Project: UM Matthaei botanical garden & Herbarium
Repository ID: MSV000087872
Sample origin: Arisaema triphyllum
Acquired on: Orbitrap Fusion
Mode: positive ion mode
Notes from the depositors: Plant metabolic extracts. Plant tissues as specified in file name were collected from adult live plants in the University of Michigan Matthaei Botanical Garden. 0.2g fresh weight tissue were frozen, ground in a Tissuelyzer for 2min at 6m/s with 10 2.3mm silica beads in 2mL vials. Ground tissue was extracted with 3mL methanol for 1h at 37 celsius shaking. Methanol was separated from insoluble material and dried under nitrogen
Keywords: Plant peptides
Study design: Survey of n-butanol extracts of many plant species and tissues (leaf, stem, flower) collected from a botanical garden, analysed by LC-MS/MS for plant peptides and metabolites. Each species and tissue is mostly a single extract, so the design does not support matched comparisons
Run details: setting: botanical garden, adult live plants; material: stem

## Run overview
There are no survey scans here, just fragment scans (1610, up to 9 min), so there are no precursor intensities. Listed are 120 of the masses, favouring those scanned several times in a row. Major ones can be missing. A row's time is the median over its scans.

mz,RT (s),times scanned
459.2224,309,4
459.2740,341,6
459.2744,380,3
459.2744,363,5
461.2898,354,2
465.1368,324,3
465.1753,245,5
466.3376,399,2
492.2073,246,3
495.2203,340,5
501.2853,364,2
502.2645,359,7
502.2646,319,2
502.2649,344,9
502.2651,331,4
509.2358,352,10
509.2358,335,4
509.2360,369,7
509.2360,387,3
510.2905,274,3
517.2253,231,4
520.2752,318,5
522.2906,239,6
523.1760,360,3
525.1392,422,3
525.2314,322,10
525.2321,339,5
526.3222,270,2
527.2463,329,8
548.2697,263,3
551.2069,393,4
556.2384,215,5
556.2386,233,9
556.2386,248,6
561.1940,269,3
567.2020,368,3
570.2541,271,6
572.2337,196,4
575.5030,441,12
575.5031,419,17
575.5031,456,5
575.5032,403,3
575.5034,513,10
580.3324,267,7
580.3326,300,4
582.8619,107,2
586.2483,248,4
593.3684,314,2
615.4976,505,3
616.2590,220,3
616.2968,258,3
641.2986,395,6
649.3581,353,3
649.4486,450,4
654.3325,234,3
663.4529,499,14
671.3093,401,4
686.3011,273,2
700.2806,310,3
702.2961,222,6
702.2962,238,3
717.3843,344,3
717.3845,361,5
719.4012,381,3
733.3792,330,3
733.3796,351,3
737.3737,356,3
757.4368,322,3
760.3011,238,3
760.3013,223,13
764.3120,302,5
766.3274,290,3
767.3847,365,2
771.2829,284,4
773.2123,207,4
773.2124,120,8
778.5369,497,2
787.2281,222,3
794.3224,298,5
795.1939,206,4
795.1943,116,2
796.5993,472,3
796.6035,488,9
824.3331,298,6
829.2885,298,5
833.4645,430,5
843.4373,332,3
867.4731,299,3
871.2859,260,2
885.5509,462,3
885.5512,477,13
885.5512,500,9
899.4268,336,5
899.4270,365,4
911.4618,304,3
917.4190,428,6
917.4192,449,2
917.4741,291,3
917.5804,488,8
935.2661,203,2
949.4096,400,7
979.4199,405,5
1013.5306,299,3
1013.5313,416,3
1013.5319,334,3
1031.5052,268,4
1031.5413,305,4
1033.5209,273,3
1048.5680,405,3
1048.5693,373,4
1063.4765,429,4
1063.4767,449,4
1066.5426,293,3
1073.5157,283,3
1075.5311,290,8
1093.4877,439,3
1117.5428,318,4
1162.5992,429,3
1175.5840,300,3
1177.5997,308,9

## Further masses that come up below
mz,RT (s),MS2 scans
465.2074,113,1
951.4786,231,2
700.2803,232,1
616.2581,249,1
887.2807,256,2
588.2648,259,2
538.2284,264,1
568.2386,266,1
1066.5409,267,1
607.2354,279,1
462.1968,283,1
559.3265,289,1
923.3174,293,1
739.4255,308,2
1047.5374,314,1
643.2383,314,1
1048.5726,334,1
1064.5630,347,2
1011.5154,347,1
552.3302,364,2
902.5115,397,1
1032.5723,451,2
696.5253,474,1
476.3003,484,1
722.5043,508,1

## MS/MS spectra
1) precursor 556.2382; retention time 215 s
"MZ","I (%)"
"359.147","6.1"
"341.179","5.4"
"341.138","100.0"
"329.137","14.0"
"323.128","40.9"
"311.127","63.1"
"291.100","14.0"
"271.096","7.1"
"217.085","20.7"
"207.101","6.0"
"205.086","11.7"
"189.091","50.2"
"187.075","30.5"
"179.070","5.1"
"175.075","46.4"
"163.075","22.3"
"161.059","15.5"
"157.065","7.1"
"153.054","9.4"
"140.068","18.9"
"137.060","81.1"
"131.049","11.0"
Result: C26H34O12, [M+NH4]+, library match (level 2). SMILES COc1cc(C(O)C2COC(c3ccc(OC4OC(CO)C(O)C(O)C4O)c(OC)c3)C2CO)ccc1O Regioisomers cannot be ruled out by MS2. Compound class: Lignans, neolignans and related compounds > Lignan glycosides.
Peak assignments:
  m/z 137.060 C8H9O2+
  m/z 153.054 C8H9O3+
  m/z 157.065 C11H9O+
  m/z 163.075 C10H11O2+
  m/z 175.075 C11H11O2+
  m/z 187.075 C12H11O2+
  m/z 189.091 C12H13O2+
  m/z 205.086 C12H13O3+
  m/z 207.101 C12H15O3+
  m/z 217.085 C13H13O3+
  m/z 271.096 C16H15O4+
  m/z 329.137 C19H21O5+

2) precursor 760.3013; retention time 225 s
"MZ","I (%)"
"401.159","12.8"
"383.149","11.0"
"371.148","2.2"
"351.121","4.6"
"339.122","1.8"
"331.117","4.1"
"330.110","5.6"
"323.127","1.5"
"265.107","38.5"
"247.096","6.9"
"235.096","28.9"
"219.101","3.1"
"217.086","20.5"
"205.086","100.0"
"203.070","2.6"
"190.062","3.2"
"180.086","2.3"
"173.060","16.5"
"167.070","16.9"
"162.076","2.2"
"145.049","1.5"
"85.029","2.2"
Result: Neutral formula C34H46O18 ([M+NH4]+); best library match Eleutheroside E, SMILES C1(O)C(O)C(CO)OC(Oc2c(OC)cc(C3OCC4C(c5cc(OC)c(OC6OC(CO)C(O)C(O)C6O)c(OC)c5)OCC34)cc2OC)C1O. Isomers are not excluded. (Lignan glycosides).
Peak assignments:
  m/z 167.070 C9H11O3+
  m/z 173.060 C11H9O2+
  m/z 203.070 C12H11O3+
  m/z 205.086 C12H13O3+
  m/z 217.086 C13H13O3+
  m/z 219.101 C13H15O3+
  m/z 235.096 C13H15O4+
  m/z 247.096 C14H15O4+
  m/z 265.107 C14H17O5+
  m/z 323.127 C20H19O4+
  m/z 331.117 C18H19O6+
  m/z 371.148 C21H23O6+
  m/z 383.149 C22H23O6+
  m/z 401.159 C22H25O7+

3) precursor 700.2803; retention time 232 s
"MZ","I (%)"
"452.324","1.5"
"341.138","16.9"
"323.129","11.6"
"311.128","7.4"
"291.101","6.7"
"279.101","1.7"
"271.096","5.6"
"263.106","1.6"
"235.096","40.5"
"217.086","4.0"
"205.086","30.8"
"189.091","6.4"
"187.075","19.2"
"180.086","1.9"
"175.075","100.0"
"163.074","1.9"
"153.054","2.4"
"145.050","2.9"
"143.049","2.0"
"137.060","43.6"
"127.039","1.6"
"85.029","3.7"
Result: Neutral formula C32H42O16 ([M+NH4]+); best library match Pinoresinol diglucoside, SMILES COc1cc(C2OCC3C(c4ccc(OC5OC(CO)C(O)C(O)C5O)c(OC)c4)OCC23)ccc1OC1OC(CO)C(O)C(O)C1O. Isomers are not excluded. Compound class: Lignans, neolignans and related compounds / Lignan glycosides.
Peak assignments:
  m/z 85.029 C4H5O2+
  m/z 137.060 C8H9O2+
  m/z 143.049 C10H7O+
  m/z 153.054 C8H9O3+
  m/z 175.075 C11H11O2+
  m/z 187.075 C12H11O2+
  m/z 189.091 C12H13O2+
  m/z 205.086 C12H13O3+
  m/z 217.086 C13H13O3+
  m/z 235.096 C13H15O4+
  m/z 271.096 C16H15O4+
  m/z 291.101 C19H15O3+
  m/z 311.128 C19H19O4+
  m/z 323.129 C20H19O4+
  m/z 341.138 C20H21O5+

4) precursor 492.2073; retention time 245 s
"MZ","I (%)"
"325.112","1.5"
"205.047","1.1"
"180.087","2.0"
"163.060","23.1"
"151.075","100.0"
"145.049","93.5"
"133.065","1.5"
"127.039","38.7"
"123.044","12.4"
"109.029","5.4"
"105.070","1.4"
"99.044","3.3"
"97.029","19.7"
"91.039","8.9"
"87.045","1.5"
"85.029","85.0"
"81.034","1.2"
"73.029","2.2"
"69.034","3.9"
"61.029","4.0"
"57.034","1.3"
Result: [M+NH4]+ of C21H30O12; probably C=CCc1ccc(OC2OC(COC3OC(CO)C(O)C(O)C3O)C(O)C(O)C2O)c(O)c1 or a near isomer. Likely class: Organooxygen compounds.
Peak assignments:
  m/z 61.029 C2H5O2+
  m/z 85.029 C4H5O2+
  m/z 91.039 C3H7O3+
  m/z 97.029 C5H5O2+
  m/z 109.029 C6H5O2+
  m/z 123.044 C7H7O2+
  m/z 127.039 C6H7O3+
  m/z 145.049 C6H9O4+
  m/z 151.075 C9H11O2+
  m/z 163.060 C6H11O5+

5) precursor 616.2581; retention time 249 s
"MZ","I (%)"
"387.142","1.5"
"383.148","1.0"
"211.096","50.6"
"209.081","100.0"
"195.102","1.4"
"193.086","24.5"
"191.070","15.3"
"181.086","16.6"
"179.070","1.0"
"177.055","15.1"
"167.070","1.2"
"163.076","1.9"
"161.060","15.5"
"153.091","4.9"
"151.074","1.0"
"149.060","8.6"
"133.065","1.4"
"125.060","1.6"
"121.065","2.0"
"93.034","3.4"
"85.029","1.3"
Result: [M+NH4]+ of C28H38O14; a weak lead is COc1cc(C=CCO)cc(OC)c1OC(CO)C(O)c1cc(OC)c(OC2OC(CO)C(O)C(O)C2O)c(OC)c1 or something close to it. Likely class: Lignan glycosides.
Peak assignments:
  m/z 149.060 C9H9O2+
  m/z 153.091 C9H13O2+
  m/z 161.060 C10H9O2+
  m/z 177.055 C10H9O3+
  m/z 181.086 C10H13O3+
  m/z 191.070 C11H11O3+
  m/z 193.086 C11H13O3+
  m/z 209.081 C11H13O4+
  m/z 211.096 C11H15O4+
Candidates for C28H38O14 [M+NH4]+, with the chance of each:
  COc1cc(C=CCO)cc(OC)c1OC(CO)C(O)c1cc(OC)c(OC2OC(CO)C(O)C(O)C2O)c(OC)c1: 0.11
  COc1cc(C(O)C(COC2OC(CO)C(O)C(O)C2O)Oc2c(OC)cc(C=CCO)cc2OC)cc(OC)c1O: 0.09
  COc1cc(C(O)C(CO)Oc2c(OC)cc(C=CCOC3OC(CO)C(O)C(O)C3O)cc2OC)cc(OC)c1O: 0.04
  COc1cc(C(O)C(COC2C(O)OC(CO)C(O)C2O)Oc2c(OC)cc(C=CCO)cc2OC)cc(OC)c1O: 0.03
  none of these: 0.73

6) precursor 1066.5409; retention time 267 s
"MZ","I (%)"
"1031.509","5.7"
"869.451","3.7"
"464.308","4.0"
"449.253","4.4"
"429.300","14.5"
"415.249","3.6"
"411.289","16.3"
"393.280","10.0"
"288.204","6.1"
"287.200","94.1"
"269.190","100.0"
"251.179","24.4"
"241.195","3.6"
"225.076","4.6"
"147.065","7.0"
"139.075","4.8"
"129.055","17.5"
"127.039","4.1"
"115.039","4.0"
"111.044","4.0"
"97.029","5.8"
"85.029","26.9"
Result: [M+NH4]+ of C50H80O23; a weak lead is C=C(CCC1(O)OC2CC3C4CC=C5CC(O)CC(OC6OCC(O)C(O)C6OC6OC(C)C(O)C(OC7OC(CO)C(O)C(O)C7O)C6O)C5(C)C4CCC3(C)C2C1C)COC1OC(CO)C(O)C(O)C1O or something close to it. Likely class: Steroids and steroid derivatives.
Peak assignments:
  m/z 85.029 C4H5O2+
  m/z 97.029 C5H5O2+
  m/z 115.039 C5H7O3+
  m/z 127.039 C6H7O3+
  m/z 129.055 C6H9O3+
  m/z 139.075 C8H11O2+
  m/z 147.065 C6H11O4+
  m/z 225.076 C11H13O5+
  m/z 251.179 C19H23+
  m/z 269.190 C19H25O+
  m/z 287.200 C19H27O2+
  m/z 411.289 C27H39O3+
  m/z 429.300 C27H41O4+
  m/z 449.253 C25H37O7+
  m/z 1031.509 C50H79O22+ (loss of H2O + NH3)

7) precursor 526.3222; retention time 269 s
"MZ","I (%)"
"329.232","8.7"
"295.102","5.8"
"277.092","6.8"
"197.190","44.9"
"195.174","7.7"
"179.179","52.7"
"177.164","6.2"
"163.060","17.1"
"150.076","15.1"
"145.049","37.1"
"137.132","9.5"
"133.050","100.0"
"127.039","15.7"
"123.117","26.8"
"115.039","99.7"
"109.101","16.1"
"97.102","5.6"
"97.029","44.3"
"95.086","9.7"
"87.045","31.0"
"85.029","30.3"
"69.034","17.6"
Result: [M+NH4]+ of C24H44O11; a weak lead is CC(O)CCC1C(C)CC(OC2OC(COC3OCC(O)(CO)C3O)C(O)C(O)C2O)CC1(C)C or something close to it.
Peak assignments:
  m/z 69.034 C4H5O+
  m/z 85.029 C4H5O2+
  m/z 87.045 C4H7O2+
  m/z 95.086 C7H11+
  m/z 97.029 C5H5O2+
  m/z 97.102 C7H13+
  m/z 109.101 C8H13+
  m/z 115.039 C5H7O3+
  m/z 123.117 C9H15+
  m/z 127.039 C6H7O3+
  m/z 133.050 C5H9O4+
  m/z 137.132 C10H17+
  m/z 145.049 C6H9O4+
  m/z 150.076 C5H12NO4+
  m/z 163.060 C6H11O5+
  m/z 177.164 C13H21+
  m/z 179.179 C13H23+
  m/z 195.174 C13H23O+
  m/z 197.190 C13H25O+
  m/z 277.092 C11H17O8+
  m/z 295.102 C11H19O9+
  m/z 329.232 C18H33O5+

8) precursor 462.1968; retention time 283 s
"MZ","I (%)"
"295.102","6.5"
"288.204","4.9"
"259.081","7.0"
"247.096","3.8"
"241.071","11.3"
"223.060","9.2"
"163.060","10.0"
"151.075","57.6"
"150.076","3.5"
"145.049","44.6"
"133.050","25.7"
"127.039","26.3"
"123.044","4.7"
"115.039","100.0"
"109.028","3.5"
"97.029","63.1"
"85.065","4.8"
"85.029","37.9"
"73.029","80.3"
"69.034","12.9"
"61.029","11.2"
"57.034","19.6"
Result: [M+NH4]+ of C20H28O11; a weak lead is C=CCc1ccc(O)c(OC2OC(COC3OCC(O)C(O)C3O)C(O)C(O)C2O)c1 or something close to it. Likely class: Organooxygen compounds.
Peak assignments:
  m/z 57.034 C3H5O+
  m/z 61.029 C2H5O2+
  m/z 69.034 C4H5O+
  m/z 73.029 C3H5O2+
  m/z 85.029 C4H5O2+
  m/z 85.065 C5H9O+
  m/z 97.029 C5H5O2+
  m/z 115.039 C5H7O3+
  m/z 123.044 C7H7O2+
  m/z 127.039 C6H7O3+
  m/z 133.050 C5H9O4+
  m/z 145.049 C6H9O4+
  m/z 151.075 C9H11O2+
  m/z 163.060 C6H11O5+
  m/z 223.060 C11H11O5+
  m/z 241.071 C11H13O6+
  m/z 259.081 C11H15O7+
  m/z 295.102 C11H19O9+
Candidates for C20H28O11 [M+NH4]+, with the chance of each:
  Forsythenside L, C=CCc1ccc(OC2OC(COC3OCC(O)C(O)C3O)C(O)C(O)C2O)c(O)c1: 0.11
  C=CCc1ccc(O)c(OC2OC(COC3OCC(O)C(O)C3O)C(O)C(O)C2O)c1: 0.11
  none of these: 0.78

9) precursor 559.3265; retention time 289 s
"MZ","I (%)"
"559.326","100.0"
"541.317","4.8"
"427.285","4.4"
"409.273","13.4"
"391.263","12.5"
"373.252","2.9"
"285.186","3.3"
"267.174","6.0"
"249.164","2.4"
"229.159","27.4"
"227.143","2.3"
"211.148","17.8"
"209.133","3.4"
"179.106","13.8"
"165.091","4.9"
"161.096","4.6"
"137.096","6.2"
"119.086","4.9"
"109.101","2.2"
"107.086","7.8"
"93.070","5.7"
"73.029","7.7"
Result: [M+H-H2O]+ of C32H48O9; a weak lead is C=C1CCC2(OC1)OC1CC3C4CC=C5CC(O)CC(OC6OCC(O)C(O)C6O)C5(C)C4CCC3(C)C1(O)C2C or something close to it. Likely class: Steroids and steroid derivatives.
Peak assignments:
  m/z 73.029 C3H5O2+
  m/z 93.070 C7H9+
  m/z 107.086 C8H11+
  m/z 109.101 C8H13+
  m/z 119.086 C9H11+
  m/z 137.096 C9H13O+
  m/z 161.096 C11H13O+
  m/z 165.091 C10H13O2+
  m/z 179.106 C11H15O2+
  m/z 209.133 C16H17+
  m/z 211.148 C16H19+
  m/z 227.143 C16H19O+
  m/z 229.159 C16H21O+
  m/z 249.164 C19H21+
  m/z 267.174 C19H23O+
  m/z 285.186 C19H25O2+
  m/z 391.263 C27H35O2+
  m/z 409.273 C27H37O3+
  m/z 427.285 C27H39O4+
  m/z 541.317 C32H45O7+ (loss of H2O)
  m/z 559.326 C32H47O8+ precursor

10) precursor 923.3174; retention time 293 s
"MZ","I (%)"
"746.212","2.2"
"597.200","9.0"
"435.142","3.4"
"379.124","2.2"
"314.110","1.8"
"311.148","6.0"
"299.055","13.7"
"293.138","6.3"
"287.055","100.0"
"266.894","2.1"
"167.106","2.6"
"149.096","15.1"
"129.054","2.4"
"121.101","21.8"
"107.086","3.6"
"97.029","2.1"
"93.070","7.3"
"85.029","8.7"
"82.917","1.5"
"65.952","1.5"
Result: [M+H]+ of C43H54O22; a weak lead is C=CC(C)(O)CCC=C(C)C(=O)OC1C(O)C(C)OC(Oc2cc(O)c3c(=O)c(OC4OC(CO)C(O)C(O)C4OC4OC(CO)C(O)C(O)C4O)c(-c4ccc(O)cc4)oc3c2)C1O or something close to it. Likely class: Flavonoids.
Peak assignments:
  m/z 85.029 C4H5O2+
  m/z 93.070 C7H9+
  m/z 121.101 C9H13+
  m/z 149.096 C10H13O+
  m/z 287.055 C15H11O6+
  m/z 293.138 C16H21O5+
  m/z 299.055 C16H11O6+
  m/z 311.148 C16H23O6+
  m/z 597.200 C24H37O17+
Candidates for C43H54O22 [M+H]+, with the chance of each:
  C=CC(C)(O)CCC=C(C)C(=O)OC1C(O)C(C)OC(Oc2cc(O)c3c(=O)c(OC4OC(CO)C(O)C(O)C4OC4OC(CO)C(O)C(O)C4O)c(-c4ccc(O)cc4)oc3c2)C1O: 0.12
  C=CC(C)(O)CCC=C(C)C(=O)OC1C(Oc2cc(O)c3c(=O)c(OC4OC(CO)C(O)C(O)C4OC4OC(CO)C(O)C(O)C4O)c(-c4ccc(O)cc4)oc3c2)OC(C)C(O)C1O: 0.04
  none of these: 0.84

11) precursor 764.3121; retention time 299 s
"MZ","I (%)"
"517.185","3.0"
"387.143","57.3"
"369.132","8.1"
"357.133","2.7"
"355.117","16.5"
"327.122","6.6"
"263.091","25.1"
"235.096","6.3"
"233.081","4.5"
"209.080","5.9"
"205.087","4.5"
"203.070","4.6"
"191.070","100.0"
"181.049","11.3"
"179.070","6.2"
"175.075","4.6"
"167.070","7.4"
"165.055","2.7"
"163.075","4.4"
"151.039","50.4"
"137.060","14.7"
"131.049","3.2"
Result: [M+NH4]+ of C37H46O16; a weak lead is COc1cc(C2OC(c3cc(OC)c(OC(CO)C(O)c4ccc(OC5OC(CO)C(O)C(O)C5O)c(OC)c4)c(OC)c3)C3COCC23)ccc1O or something close to it. Likely class: Lignan glycosides.
Peak assignments:
  m/z 137.060 C8H9O2+
  m/z 151.039 C8H7O3+
  m/z 163.075 C10H11O2+
  m/z 167.070 C9H11O3+
  m/z 175.075 C11H11O2+
  m/z 179.070 C10H11O3+
  m/z 181.049 C9H9O4+
  m/z 191.070 C11H11O3+
  m/z 203.070 C12H11O3+
  m/z 205.087 C12H13O3+
  m/z 209.080 C11H13O4+
  m/z 233.081 C13H13O4+
  m/z 235.096 C13H15O4+
  m/z 263.091 C14H15O5+
  m/z 327.122 C19H19O5+
  m/z 355.117 C20H19O6+
  m/z 369.132 C21H21O6+
  m/z 387.143 C21H23O7+

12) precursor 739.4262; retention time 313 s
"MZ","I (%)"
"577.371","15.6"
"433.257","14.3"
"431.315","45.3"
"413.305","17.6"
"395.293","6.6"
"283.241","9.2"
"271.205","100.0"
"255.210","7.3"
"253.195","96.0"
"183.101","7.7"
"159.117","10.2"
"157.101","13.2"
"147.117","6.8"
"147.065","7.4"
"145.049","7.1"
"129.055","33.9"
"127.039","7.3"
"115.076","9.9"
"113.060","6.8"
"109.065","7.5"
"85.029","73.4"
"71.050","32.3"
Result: [M+H]+ of C39H62O13; a weak lead is CC1OC(OC2C(OC3CCC4(C)C(=CCC5C4CCC4(C)C5CC5OC6(CCC(CO)CO6)C(C)C54)C3)OC(CO)C(O)C2O)C(O)C(O)C1O or something close to it. Likely class: Steroids and steroid derivatives.
Peak assignments:
  m/z 71.050 C4H7O+
  m/z 85.029 C4H5O2+
  m/z 109.065 C7H9O+
  m/z 113.060 C6H9O2+
  m/z 115.076 C6H11O2+
  m/z 127.039 C6H7O3+
  m/z 129.055 C6H9O3+
  m/z 145.049 C6H9O4+
  m/z 147.065 C6H11O4+
  m/z 147.117 C11H15+
  m/z 157.101 C12H13+
  m/z 159.117 C12H15+
  m/z 183.101 C10H15O3+
  m/z 253.195 C19H25+
  m/z 255.210 C19H27+
  m/z 271.205 C19H27O+
  m/z 283.241 C21H31+
  m/z 395.293 C27H39O2+
  m/z 413.305 C27H41O3+
  m/z 431.315 C27H43O4+
  m/z 433.257 C25H37O6+
  m/z 577.371 C33H53O8+

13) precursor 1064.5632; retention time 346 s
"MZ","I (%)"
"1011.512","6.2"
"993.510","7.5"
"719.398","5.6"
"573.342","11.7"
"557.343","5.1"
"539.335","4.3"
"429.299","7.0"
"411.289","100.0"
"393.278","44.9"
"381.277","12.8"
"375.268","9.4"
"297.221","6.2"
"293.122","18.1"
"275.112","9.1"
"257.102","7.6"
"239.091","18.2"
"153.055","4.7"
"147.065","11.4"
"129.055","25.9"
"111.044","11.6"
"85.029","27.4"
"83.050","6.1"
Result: [M+NH4]+ of C51H82O22; a weak lead is CC1COC2(CC1O)OC1CC3C4CC=C5CC(OC6OC(CO)C(OC7OC(C)C(OC8OC(C)C(O)C(O)C8O)C(O)C7O)C(O)C6OC6OC(C)C(O)C(O)C6O)CCC5(C)C4CCC3(C)C1(O)C2C or something close to it. Likely class: Steroids and steroid derivatives.
Peak assignments:
  m/z 83.050 C5H7O+
  m/z 85.029 C4H5O2+
  m/z 111.044 C6H7O2+
  m/z 129.055 C6H9O3+
  m/z 147.065 C6H11O4+
  m/z 153.055 C8H9O3+
  m/z 239.091 C12H15O5+
  m/z 257.102 C12H17O6+
  m/z 275.112 C12H19O7+
  m/z 293.122 C12H21O8+
  m/z 297.221 C21H29O+
  m/z 375.268 C27H35O+
  m/z 393.278 C27H37O2+
  m/z 411.289 C27H39O3+
  m/z 429.299 C27H41O4+
  m/z 719.398 C39H59O12+

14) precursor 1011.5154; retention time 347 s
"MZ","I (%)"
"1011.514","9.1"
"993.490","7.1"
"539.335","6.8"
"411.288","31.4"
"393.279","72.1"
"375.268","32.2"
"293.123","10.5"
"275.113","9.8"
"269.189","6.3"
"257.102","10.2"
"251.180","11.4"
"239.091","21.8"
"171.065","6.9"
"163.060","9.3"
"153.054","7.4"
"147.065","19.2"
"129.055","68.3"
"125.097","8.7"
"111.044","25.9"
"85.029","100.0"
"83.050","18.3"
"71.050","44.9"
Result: Comes out with scan 13, and together they fit one molecule, C51H82O22, as [M+NH4]+ there and [M+H-2H2O]+ here. Going by this scan only: [M+H-2H2O]+ of C51H82O22; a weak lead is CC1COC2(CC1O)OC1CC3C4CC=C5CC(OC6OC(CO)C(OC7OC(C)C(OC8OC(CO)C(O)C(O)C8O)C(O)C7O)C(O)C6OC6OC(C)C(O)C(O)C6O)CCC5(C)C4CCC3(C)C1C2C or something close to it. Likely class: Steroids and steroid derivatives.
Peak assignments:
  m/z 71.050 C4H7O+
  m/z 83.050 C5H7O+
  m/z 85.029 C4H5O2+
  m/z 111.044 C6H7O2+
  m/z 125.097 C8H13O+
  m/z 129.055 C6H9O3+
  m/z 147.065 C6H11O4+
  m/z 153.054 C8H9O3+
  m/z 163.060 C6H11O5+
  m/z 171.065 C8H11O4+
  m/z 239.091 C12H15O5+
  m/z 251.180 C19H23+
  m/z 257.102 C12H17O6+
  m/z 275.113 C12H19O7+
  m/z 293.123 C12H21O8+
  m/z 375.268 C27H35O+
  m/z 393.279 C27H37O2+
  m/z 411.288 C27H39O3+
  m/z 1011.514 C51H79O20+ precursor

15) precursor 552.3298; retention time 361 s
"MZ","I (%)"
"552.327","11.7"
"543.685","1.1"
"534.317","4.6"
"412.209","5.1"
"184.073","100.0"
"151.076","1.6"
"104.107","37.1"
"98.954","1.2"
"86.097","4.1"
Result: A weak lead: LPC 18:2;O2, C26H50NO9P, [M+H]+.
Peak assignments:
  m/z 86.097 C5H12N+
  m/z 104.107 C5H14NO+
  m/z 184.073 C5H15NO4P+
  m/z 412.209 C17H35NO8P+
  m/z 534.317 C26H49NO8P+ (loss of H2O)
  m/z 552.327 C26H51NO9P+ precursor

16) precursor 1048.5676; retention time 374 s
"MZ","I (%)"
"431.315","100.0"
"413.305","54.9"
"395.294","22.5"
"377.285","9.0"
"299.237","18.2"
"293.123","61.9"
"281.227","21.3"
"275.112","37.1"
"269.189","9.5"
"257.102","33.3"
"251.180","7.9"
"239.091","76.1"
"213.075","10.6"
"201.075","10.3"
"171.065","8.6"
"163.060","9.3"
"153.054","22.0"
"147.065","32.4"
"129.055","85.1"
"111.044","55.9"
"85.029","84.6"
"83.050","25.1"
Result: [M+NH4]+ of C51H82O21; probably Chonglou Saponin VII, CC1CCC2(OC1)OC1CC3C4CC=C5CC(OC6OC(CO)C(OC7OC(C)C(OC8OC(C)C(O)C(O)C8O)C(O)C7O)C(O)C6OC6OC(C)C(O)C(O)C6O)CCC5(C)C4CCC3(C)C1(O)C2C or a near isomer. Likely class: Steroids and steroid derivatives.
Peak assignments:
  m/z 83.050 C5H7O+
  m/z 85.029 C4H5O2+
  m/z 111.044 C6H7O2+
  m/z 129.055 C6H9O3+
  m/z 147.065 C6H11O4+
  m/z 153.054 C8H9O3+
  m/z 163.060 C6H11O5+
  m/z 171.065 C8H11O4+
  m/z 201.075 C9H13O5+
  m/z 213.075 C10H13O5+
  m/z 239.091 C12H15O5+
  m/z 251.180 C19H23+
  m/z 257.102 C12H17O6+
  m/z 269.189 C19H25O+
  m/z 275.112 C12H19O7+
  m/z 281.227 C21H29+
  m/z 293.123 C12H21O8+
  m/z 299.237 C21H31O+
  m/z 377.285 C27H37O+
  m/z 395.294 C27H39O2+
  m/z 413.305 C27H41O3+
  m/z 431.315 C27H43O4+

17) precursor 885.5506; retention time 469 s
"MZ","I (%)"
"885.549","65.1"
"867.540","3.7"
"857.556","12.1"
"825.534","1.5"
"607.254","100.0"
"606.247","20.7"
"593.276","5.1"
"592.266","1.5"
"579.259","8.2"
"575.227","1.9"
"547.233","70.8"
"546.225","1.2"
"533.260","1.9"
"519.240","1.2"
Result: [M+H]+ of C55H72N4O6; a weak lead is Pheophytin-b, C=Cc1c(C)c2cc3nc(c4c5[nH]c(cc6nc(cc1[nH]2)C(C=O)=C6CC)c(C)c5C(=O)C4C(=O)OC)C(CCC(=O)OCC=C(C)CCCC(C)CCCC(C)CCCC(C)C)C3C or something close to it. Likely class: Tetrapyrroles and derivatives.
Peak assignments:
  m/z 547.233 C33H31N4O4+
  m/z 579.259 C34H35N4O5+
  m/z 593.276 C35H37N4O5+
  m/z 606.247 C35H34N4O6+•
  m/z 607.254 C35H35N4O6+
  m/z 857.556 C54H73N4O5+ (loss of CO)
  m/z 885.549 C55H73N4O6+ precursor

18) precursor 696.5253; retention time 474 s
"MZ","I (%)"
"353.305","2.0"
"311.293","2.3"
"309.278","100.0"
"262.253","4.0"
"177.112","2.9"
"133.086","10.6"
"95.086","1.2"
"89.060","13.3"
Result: [M+NH4]+ of C36H70O11; a weak lead is CCCCCCCCC=CCCCCCCCC(=O)OCCOCCOCCOCCOCCOCCOCCOCCOCCO or something close to it. Likely class: Fatty Acyls.
Peak assignments:
  m/z 89.060 C4H9O2+
  m/z 133.086 C6H13O3+
  m/z 309.278 C20H37O2+

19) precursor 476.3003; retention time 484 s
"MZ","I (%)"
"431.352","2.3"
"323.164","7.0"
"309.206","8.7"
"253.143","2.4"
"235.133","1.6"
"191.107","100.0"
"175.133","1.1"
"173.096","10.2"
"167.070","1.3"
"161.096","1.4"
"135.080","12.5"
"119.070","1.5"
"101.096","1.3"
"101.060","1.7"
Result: [M+NH4]+ of C27H38O6, probably CCCCOCCOCC(O)COc1ccc(C(C)(C)c2ccc(OCC3CO3)cc2)cc1. Likely class: Benzene and substituted derivatives.
Peak assignments:
  m/z 135.080 C9H11O+
  m/z 173.096 C12H13O+
  m/z 191.107 C12H15O2+ (piece *C(C)(C)c1ccc(OCC2CO2)cc1)
  m/z 309.206 C18H29O4+ (piece *C(C)(C)c1ccc(OCC(O)COCCOCCCC)cc1)
Candidates for C27H38O6 [M+NH4]+, with the chance of each:
  CCCCOCCOCC(O)COc1ccc(C(C)(C)c2ccc(OCC3CO3)cc2)cc1: 0.78
  none of these: 0.22

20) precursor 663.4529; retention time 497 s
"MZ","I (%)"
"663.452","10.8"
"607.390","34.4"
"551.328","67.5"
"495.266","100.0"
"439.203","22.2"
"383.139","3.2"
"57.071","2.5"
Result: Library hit: Tris(2,4-di-tert-butylphenyl)phosphate; C42H63O4P; [M+H]+; CC(C)(C)c1ccc(OP(=O)(Oc2ccc(C(C)(C)C)cc2C(C)(C)C)Oc2ccc(C(C)(C)C)cc2C(C)(C)C)c(C(C)(C)C)c1. Class: Organic phosphoric acids and derivatives.
Peak assignments:
  m/z 439.203 C26H32O4P+
  m/z 495.266 C30H40O4P+
  m/z 551.328 C34H48O4P+
  m/z 607.390 C38H56O4P+ (loss of C4H8)
  m/z 663.452 C42H64O4P+ precursor

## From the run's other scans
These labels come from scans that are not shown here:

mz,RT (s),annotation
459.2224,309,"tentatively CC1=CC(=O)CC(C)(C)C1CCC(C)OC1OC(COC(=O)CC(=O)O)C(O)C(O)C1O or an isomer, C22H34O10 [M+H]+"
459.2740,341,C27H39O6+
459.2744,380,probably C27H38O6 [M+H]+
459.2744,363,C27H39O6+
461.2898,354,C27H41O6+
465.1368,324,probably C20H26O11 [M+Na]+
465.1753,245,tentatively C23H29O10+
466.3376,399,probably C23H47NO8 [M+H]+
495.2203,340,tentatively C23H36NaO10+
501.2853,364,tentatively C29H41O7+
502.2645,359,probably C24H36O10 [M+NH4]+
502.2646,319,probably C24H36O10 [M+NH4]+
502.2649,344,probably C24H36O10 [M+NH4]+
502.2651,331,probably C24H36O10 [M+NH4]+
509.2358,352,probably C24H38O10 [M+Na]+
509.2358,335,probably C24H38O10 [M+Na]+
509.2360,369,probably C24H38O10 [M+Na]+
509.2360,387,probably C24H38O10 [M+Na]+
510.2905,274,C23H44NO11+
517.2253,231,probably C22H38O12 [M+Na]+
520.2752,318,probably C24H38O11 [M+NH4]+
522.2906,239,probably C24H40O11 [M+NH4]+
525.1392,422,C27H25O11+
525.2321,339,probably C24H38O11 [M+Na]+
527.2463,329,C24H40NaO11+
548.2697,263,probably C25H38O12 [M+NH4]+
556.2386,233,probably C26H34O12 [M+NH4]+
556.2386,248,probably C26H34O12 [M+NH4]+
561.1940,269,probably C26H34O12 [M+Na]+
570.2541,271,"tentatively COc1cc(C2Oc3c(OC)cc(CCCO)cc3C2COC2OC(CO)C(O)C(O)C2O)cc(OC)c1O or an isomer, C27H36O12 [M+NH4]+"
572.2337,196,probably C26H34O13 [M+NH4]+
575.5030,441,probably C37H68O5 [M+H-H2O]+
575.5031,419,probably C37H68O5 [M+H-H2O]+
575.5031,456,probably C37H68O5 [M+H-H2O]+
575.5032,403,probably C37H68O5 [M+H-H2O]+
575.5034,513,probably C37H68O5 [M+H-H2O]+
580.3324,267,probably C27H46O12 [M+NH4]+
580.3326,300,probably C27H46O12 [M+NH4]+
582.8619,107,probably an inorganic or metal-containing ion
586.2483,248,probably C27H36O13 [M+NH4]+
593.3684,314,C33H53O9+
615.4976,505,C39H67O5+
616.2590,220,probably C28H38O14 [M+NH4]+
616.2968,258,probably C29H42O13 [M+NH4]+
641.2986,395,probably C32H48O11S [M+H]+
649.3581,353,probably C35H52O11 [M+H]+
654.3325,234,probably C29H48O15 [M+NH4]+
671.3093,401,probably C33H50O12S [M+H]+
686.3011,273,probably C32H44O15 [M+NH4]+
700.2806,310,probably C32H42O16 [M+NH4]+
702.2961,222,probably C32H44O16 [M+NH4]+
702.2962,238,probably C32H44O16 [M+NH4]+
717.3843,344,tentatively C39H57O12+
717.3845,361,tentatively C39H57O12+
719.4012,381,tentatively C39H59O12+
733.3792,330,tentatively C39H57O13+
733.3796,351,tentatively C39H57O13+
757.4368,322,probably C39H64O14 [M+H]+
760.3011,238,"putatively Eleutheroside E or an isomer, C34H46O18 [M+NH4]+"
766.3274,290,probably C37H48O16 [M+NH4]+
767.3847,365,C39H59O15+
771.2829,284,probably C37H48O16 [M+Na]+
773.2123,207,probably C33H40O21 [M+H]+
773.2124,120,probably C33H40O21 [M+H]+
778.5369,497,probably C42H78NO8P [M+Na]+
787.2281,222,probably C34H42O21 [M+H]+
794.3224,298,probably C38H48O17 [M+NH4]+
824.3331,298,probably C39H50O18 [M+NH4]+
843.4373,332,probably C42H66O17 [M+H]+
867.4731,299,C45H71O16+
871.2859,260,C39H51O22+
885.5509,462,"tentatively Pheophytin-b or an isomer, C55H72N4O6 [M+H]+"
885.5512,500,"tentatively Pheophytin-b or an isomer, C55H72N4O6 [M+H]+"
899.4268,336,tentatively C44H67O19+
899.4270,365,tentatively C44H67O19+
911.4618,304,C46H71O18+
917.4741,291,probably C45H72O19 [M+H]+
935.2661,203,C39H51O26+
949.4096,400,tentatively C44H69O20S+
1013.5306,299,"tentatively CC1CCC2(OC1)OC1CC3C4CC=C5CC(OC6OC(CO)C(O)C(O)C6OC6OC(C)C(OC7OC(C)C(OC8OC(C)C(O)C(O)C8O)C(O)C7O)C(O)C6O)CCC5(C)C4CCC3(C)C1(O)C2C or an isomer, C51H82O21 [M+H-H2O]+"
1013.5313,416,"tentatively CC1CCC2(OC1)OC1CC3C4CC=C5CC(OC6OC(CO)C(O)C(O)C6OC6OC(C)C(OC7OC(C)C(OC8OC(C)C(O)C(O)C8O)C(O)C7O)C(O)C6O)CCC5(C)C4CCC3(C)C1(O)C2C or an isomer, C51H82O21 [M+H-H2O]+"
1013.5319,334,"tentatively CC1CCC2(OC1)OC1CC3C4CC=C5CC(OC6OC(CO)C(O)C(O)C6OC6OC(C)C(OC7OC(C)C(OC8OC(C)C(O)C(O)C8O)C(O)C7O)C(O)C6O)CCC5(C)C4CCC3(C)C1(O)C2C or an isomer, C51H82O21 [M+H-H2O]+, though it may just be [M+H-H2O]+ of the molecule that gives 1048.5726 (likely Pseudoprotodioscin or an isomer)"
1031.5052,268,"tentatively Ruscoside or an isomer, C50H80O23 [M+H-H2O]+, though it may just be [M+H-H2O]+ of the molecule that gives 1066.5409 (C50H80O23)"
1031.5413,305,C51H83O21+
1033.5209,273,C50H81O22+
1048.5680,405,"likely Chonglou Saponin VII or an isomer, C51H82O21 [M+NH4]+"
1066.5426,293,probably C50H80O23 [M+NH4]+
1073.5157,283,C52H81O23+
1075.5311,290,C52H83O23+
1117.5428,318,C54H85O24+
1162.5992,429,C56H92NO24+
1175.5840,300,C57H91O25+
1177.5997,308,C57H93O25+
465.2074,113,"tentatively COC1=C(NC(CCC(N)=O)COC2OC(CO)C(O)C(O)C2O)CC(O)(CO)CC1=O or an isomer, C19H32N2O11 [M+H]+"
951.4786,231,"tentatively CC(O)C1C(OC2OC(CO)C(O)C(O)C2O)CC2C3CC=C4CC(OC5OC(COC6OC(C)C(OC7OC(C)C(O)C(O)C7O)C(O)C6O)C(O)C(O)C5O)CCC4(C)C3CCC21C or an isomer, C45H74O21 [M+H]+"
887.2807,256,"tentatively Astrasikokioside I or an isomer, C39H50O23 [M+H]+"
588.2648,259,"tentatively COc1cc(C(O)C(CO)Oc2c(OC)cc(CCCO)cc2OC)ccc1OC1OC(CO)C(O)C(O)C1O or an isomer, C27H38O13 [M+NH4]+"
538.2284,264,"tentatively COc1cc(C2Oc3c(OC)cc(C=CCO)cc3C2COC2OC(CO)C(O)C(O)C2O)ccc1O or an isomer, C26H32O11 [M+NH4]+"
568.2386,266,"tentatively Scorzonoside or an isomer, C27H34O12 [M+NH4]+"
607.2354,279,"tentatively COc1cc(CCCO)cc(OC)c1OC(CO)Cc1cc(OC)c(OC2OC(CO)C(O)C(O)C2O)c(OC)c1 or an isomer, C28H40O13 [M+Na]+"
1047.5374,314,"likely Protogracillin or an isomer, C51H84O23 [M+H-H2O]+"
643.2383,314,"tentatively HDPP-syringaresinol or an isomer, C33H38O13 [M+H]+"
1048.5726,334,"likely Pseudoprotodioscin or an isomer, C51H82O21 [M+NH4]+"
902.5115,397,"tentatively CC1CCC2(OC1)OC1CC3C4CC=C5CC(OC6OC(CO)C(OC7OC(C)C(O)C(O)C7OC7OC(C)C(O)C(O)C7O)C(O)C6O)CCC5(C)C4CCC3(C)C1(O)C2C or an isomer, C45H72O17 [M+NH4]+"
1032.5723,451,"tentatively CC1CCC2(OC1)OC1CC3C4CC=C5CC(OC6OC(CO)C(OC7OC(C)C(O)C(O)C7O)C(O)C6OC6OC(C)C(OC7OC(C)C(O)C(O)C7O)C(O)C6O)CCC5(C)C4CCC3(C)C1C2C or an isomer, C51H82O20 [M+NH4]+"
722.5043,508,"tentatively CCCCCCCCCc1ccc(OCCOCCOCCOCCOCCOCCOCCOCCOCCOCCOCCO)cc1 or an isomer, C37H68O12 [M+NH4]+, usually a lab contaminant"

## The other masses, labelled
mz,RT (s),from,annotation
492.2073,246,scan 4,"likely C=CCc1ccc(OC2OC(COC3OC(CO)C(O)C(O)C3O)C(O)C(O)C2O)c(O)c1 or an isomer, C21H30O12 [M+NH4]+"
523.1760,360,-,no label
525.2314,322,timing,probably [M+Na]+ of the molecule that gives 520.2752 (C24H38O11)
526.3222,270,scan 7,"tentatively CC(O)CCC1C(C)CC(OC2OC(COC3OCC(O)(CO)C3O)C(O)C(O)C2O)CC1(C)C or an isomer, C24H44O11 [M+NH4]+"
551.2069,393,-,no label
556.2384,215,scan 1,"putatively COc1cc(C(O)C2COC(c3ccc(OC4OC(CO)C(O)C(O)C4O)c(OC)c3)C2CO)ccc1O or an isomer, C26H34O12 [M+NH4]+"
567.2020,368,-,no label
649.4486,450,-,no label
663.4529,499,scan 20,"putatively Tris(2,4-di-tert-butylphenyl)phosphate, C42H63O4P [M+H]+, usually a lab contaminant"
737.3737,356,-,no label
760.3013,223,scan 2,"putatively Eleutheroside E or an isomer, C34H46O18 [M+NH4]+"
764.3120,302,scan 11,"tentatively COc1cc(C2OC(c3cc(OC)c(OC(CO)C(O)c4ccc(OC5OC(CO)C(O)C(O)C5O)c(OC)c4)c(OC)c3)C3COCC23)ccc1O or an isomer, C37H46O16 [M+NH4]+"
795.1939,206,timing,probably [M+Na]+ of the molecule that gives 773.2123 (C33H40O21)
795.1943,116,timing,probably [M+Na]+ of the molecule that gives 773.2124 (C33H40O21)
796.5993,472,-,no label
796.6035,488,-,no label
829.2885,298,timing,probably [M+Na]+ of the molecule that gives 824.3331 (C39H50O18)
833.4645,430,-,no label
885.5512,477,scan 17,"tentatively Pheophytin-b or an isomer, C55H72N4O6 [M+H]+"
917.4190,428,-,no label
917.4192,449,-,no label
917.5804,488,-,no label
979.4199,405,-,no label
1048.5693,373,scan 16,"likely Chonglou Saponin VII or an isomer, C51H82O21 [M+NH4]+"
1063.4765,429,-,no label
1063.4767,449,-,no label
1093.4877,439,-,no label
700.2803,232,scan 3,"putatively Pinoresinol diglucoside or an isomer, C32H42O16 [M+NH4]+"
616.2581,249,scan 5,"tentatively COc1cc(C=CCO)cc(OC)c1OC(CO)C(O)c1cc(OC)c(OC2OC(CO)C(O)C(O)C2O)c(OC)c1 or an isomer, C28H38O14 [M+NH4]+"
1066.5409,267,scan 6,"tentatively C=C(CCC1(O)OC2CC3C4CC=C5CC(O)CC(OC6OCC(O)C(O)C6OC6OC(C)C(O)C(OC7OC(CO)C(O)C(O)C7O)C6O)C5(C)C4CCC3(C)C2C1C)COC1OC(CO)C(O)C(O)C1O or an isomer, C50H80O23 [M+NH4]+"
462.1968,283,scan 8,"tentatively C=CCc1ccc(O)c(OC2OC(COC3OCC(O)C(O)C3O)C(O)C(O)C2O)c1 or an isomer, C20H28O11 [M+NH4]+"
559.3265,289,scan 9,"tentatively C=C1CCC2(OC1)OC1CC3C4CC=C5CC(O)CC(OC6OCC(O)C(O)C6O)C5(C)C4CCC3(C)C1(O)C2C or an isomer, C32H48O9 [M+H-H2O]+"
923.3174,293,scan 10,"tentatively C=CC(C)(O)CCC=C(C)C(=O)OC1C(O)C(C)OC(Oc2cc(O)c3c(=O)c(OC4OC(CO)C(O)C(O)C4OC4OC(CO)C(O)C(O)C4O)c(-c4ccc(O)cc4)oc3c2)C1O or an isomer, C43H54O22 [M+H]+"
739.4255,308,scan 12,"tentatively CC1OC(OC2C(OC3CCC4(C)C(=CCC5C4CCC4(C)C5CC5OC6(CCC(CO)CO6)C(C)C54)C3)OC(CO)C(O)C2O)C(O)C(O)C1O or an isomer, C39H62O13 [M+H]+"
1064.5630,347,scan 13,"tentatively CC1COC2(CC1O)OC1CC3C4CC=C5CC(OC6OC(CO)C(OC7OC(C)C(OC8OC(C)C(O)C(O)C8O)C(O)C7O)C(O)C6OC6OC(C)C(O)C(O)C6O)CCC5(C)C4CCC3(C)C1(O)C2C or an isomer, C51H82O22 [M+NH4]+"
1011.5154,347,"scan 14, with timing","tentatively CC1COC2(CC1O)OC1CC3C4CC=C5CC(OC6OC(CO)C(OC7OC(C)C(OC8OC(CO)C(O)C(O)C8O)C(O)C7O)C(O)C6OC6OC(C)C(O)C(O)C6O)CCC5(C)C4CCC3(C)C1C2C or an isomer, C51H82O22 [M+H-2H2O]+, though it may just be [M+H-2H2O]+ of the molecule that gives 1064.5630 (C51H82O22)"
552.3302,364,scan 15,"tentatively LPC 18:2;O2, C26H50NO9P [M+H]+"
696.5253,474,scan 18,"tentatively CCCCCCCCC=CCCCCCCCC(=O)OCCOCCOCCOCCOCCOCCOCCOCCOCCO or an isomer, C36H70O11 [M+NH4]+, usually a lab contaminant"
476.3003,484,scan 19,"likely CCCCOCCOCC(O)COc1ccc(C(C)(C)c2ccc(OCC3CO3)cc2)cc1, C27H38O6 [M+NH4]+, usually a lab contaminant"

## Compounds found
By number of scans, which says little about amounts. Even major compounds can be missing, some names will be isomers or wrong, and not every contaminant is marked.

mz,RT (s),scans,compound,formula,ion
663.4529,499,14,"putatively Tris(2,4-di-tert-butylphenyl)phosphate, usually a lab contaminant",C42H63O4P,[M+H]+
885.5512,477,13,tentatively Pheophytin-b or an isomer,C55H72N4O6,[M+H]+
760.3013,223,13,putatively Eleutheroside E or an isomer,C34H46O18,[M+NH4]+
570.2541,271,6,tentatively COc1cc(C2Oc3c(OC)cc(CCCO)cc3C2COC2OC(CO)C(O)C(O)C2O)cc(OC)c1O or an isomer,C27H36O12,[M+NH4]+
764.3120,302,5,tentatively COc1cc(C2OC(c3cc(OC)c(OC(CO)C(O)c4ccc(OC5OC(CO)C(O)C(O)C5O)c(OC)c4)c(OC)c3)C3COCC23)ccc1O or an isomer,C37H46O16,[M+NH4]+
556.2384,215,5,putatively COc1cc(C(O)C2COC(c3ccc(OC4OC(CO)C(O)C(O)C4O)c(OC)c3)C2CO)ccc1O or an isomer,C26H34O12,[M+NH4]+
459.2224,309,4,tentatively CC1=CC(=O)CC(C)(C)C1CCC(C)OC1OC(COC(=O)CC(=O)O)C(O)C(O)C1O or an isomer,C22H34O10,[M+H]+
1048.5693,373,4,likely Chonglou Saponin VII or an isomer,C51H82O21,[M+NH4]+
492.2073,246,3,likely C=CCc1ccc(OC2OC(COC3OC(CO)C(O)C(O)C3O)C(O)C(O)C2O)c(O)c1 or an isomer,C21H30O12,[M+NH4]+
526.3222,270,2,tentatively CC(O)CCC1C(C)CC(OC2OC(COC3OCC(O)(CO)C3O)C(O)C(O)C2O)CC1(C)C or an isomer,C24H44O11,[M+NH4]+
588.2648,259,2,tentatively COc1cc(C(O)C(CO)Oc2c(OC)cc(CCCO)cc2OC)ccc1OC1OC(CO)C(O)C(O)C1O or an isomer,C27H38O13,[M+NH4]+
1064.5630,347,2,tentatively CC1COC2(CC1O)OC1CC3C4CC=C5CC(OC6OC(CO)C(OC7OC(C)C(OC8OC(C)C(O)C(O)C8O)C(O)C7O)C(O)C6OC6OC(C)C(O)C(O)C6O)CCC5(C)C4CCC3(C)C1(O)C2C or an isomer,C51H82O22,[M+NH4]+
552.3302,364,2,tentatively LPC 18:2;O2,C26H50NO9P,[M+H]+
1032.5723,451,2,tentatively CC1CCC2(OC1)OC1CC3C4CC=C5CC(OC6OC(CO)C(OC7OC(C)C(O)C(O)C7O)C(O)C6OC6OC(C)C(OC7OC(C)C(O)C(O)C7O)C(O)C6O)CCC5(C)C4CCC3(C)C1C2C or an isomer,C51H82O20,[M+NH4]+
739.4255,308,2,tentatively CC1OC(OC2C(OC3CCC4(C)C(=CCC5C4CCC4(C)C5CC5OC6(CCC(CO)CO6)C(C)C54)C3)OC(CO)C(O)C2O)C(O)C(O)C1O or an isomer,C39H62O13,[M+H]+
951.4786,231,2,tentatively CC(O)C1C(OC2OC(CO)C(O)C(O)C2O)CC2C3CC=C4CC(OC5OC(COC6OC(C)C(OC7OC(C)C(O)C(O)C7O)C(O)C6O)C(O)C(O)C5O)CCC4(C)C3CCC21C or an isomer,C45H74O21,[M+H]+
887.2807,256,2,tentatively Astrasikokioside I or an isomer,C39H50O23,[M+H]+
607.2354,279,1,tentatively COc1cc(CCCO)cc(OC)c1OC(CO)Cc1cc(OC)c(OC2OC(CO)C(O)C(O)C2O)c(OC)c1 or an isomer,C28H40O13,[M+Na]+
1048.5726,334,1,likely Pseudoprotodioscin or an isomer,C51H82O21,[M+NH4]+
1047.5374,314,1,likely Protogracillin or an isomer,C51H84O23,[M+H-H2O]+
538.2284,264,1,tentatively COc1cc(C2Oc3c(OC)cc(C=CCO)cc3C2COC2OC(CO)C(O)C(O)C2O)ccc1O or an isomer,C26H32O11,[M+NH4]+
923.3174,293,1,tentatively C=CC(C)(O)CCC=C(C)C(=O)OC1C(O)C(C)OC(Oc2cc(O)c3c(=O)c(OC4OC(CO)C(O)C(O)C4OC4OC(CO)C(O)C(O)C4O)c(-c4ccc(O)cc4)oc3c2)C1O or an isomer,C43H54O22,[M+H]+
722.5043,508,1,"tentatively CCCCCCCCCc1ccc(OCCOCCOCCOCCOCCOCCOCCOCCOCCOCCOCCO)cc1 or an isomer, usually a lab contaminant",C37H68O12,[M+NH4]+
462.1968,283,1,tentatively C=CCc1ccc(O)c(OC2OC(COC3OCC(O)C(O)C3O)C(O)C(O)C2O)c1 or an isomer,C20H28O11,[M+NH4]+
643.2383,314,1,tentatively HDPP-syringaresinol or an isomer,C33H38O13,[M+H]+
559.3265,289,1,tentatively C=C1CCC2(OC1)OC1CC3C4CC=C5CC(O)CC(OC6OCC(O)C(O)C6O)C5(C)C4CCC3(C)C1(O)C2C or an isomer,C32H48O9,[M+H-H2O]+
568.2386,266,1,tentatively Scorzonoside or an isomer,C27H34O12,[M+NH4]+
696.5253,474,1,"tentatively CCCCCCCCC=CCCCCCCCC(=O)OCCOCCOCCOCCOCCOCCOCCOCCOCCO or an isomer, usually a lab contaminant",C36H70O11,[M+NH4]+
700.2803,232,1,putatively Pinoresinol diglucoside or an isomer,C32H42O16,[M+NH4]+
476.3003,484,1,"likely CCCCOCCOCC(O)COc1ccc(C(C)(C)c2ccc(OCC3CO3)cc2)cc1, usually a lab contaminant",C27H38O6,[M+NH4]+
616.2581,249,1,tentatively COc1cc(C=CCO)cc(OC)c1OC(CO)C(O)c1cc(OC)c(OC2OC(CO)C(O)C(O)C2O)c(OC)c1 or an isomer,C28H38O14,[M+NH4]+
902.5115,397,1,tentatively CC1CCC2(OC1)OC1CC3C4CC=C5CC(OC6OC(CO)C(OC7OC(C)C(O)C(O)C7OC7OC(C)C(O)C(O)C7O)C(O)C6O)CCC5(C)C4CCC3(C)C1(O)C2C or an isomer,C45H72O17,[M+NH4]+
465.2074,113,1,tentatively COC1=C(NC(CCC(N)=O)COC2OC(CO)C(O)C(O)C2O)CC(O)(CO)CC1=O or an isomer,C19H32N2O11,[M+H]+
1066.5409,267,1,tentatively C=C(CCC1(O)OC2CC3C4CC=C5CC(O)CC(OC6OCC(O)C(O)C6OC6OC(C)C(O)C(OC7OC(CO)C(O)C(O)C7O)C6O)C5(C)C4CCC3(C)C2C1C)COC1OC(CO)C(O)C(O)C1O or an isomer,C50H80O23,[M+NH4]+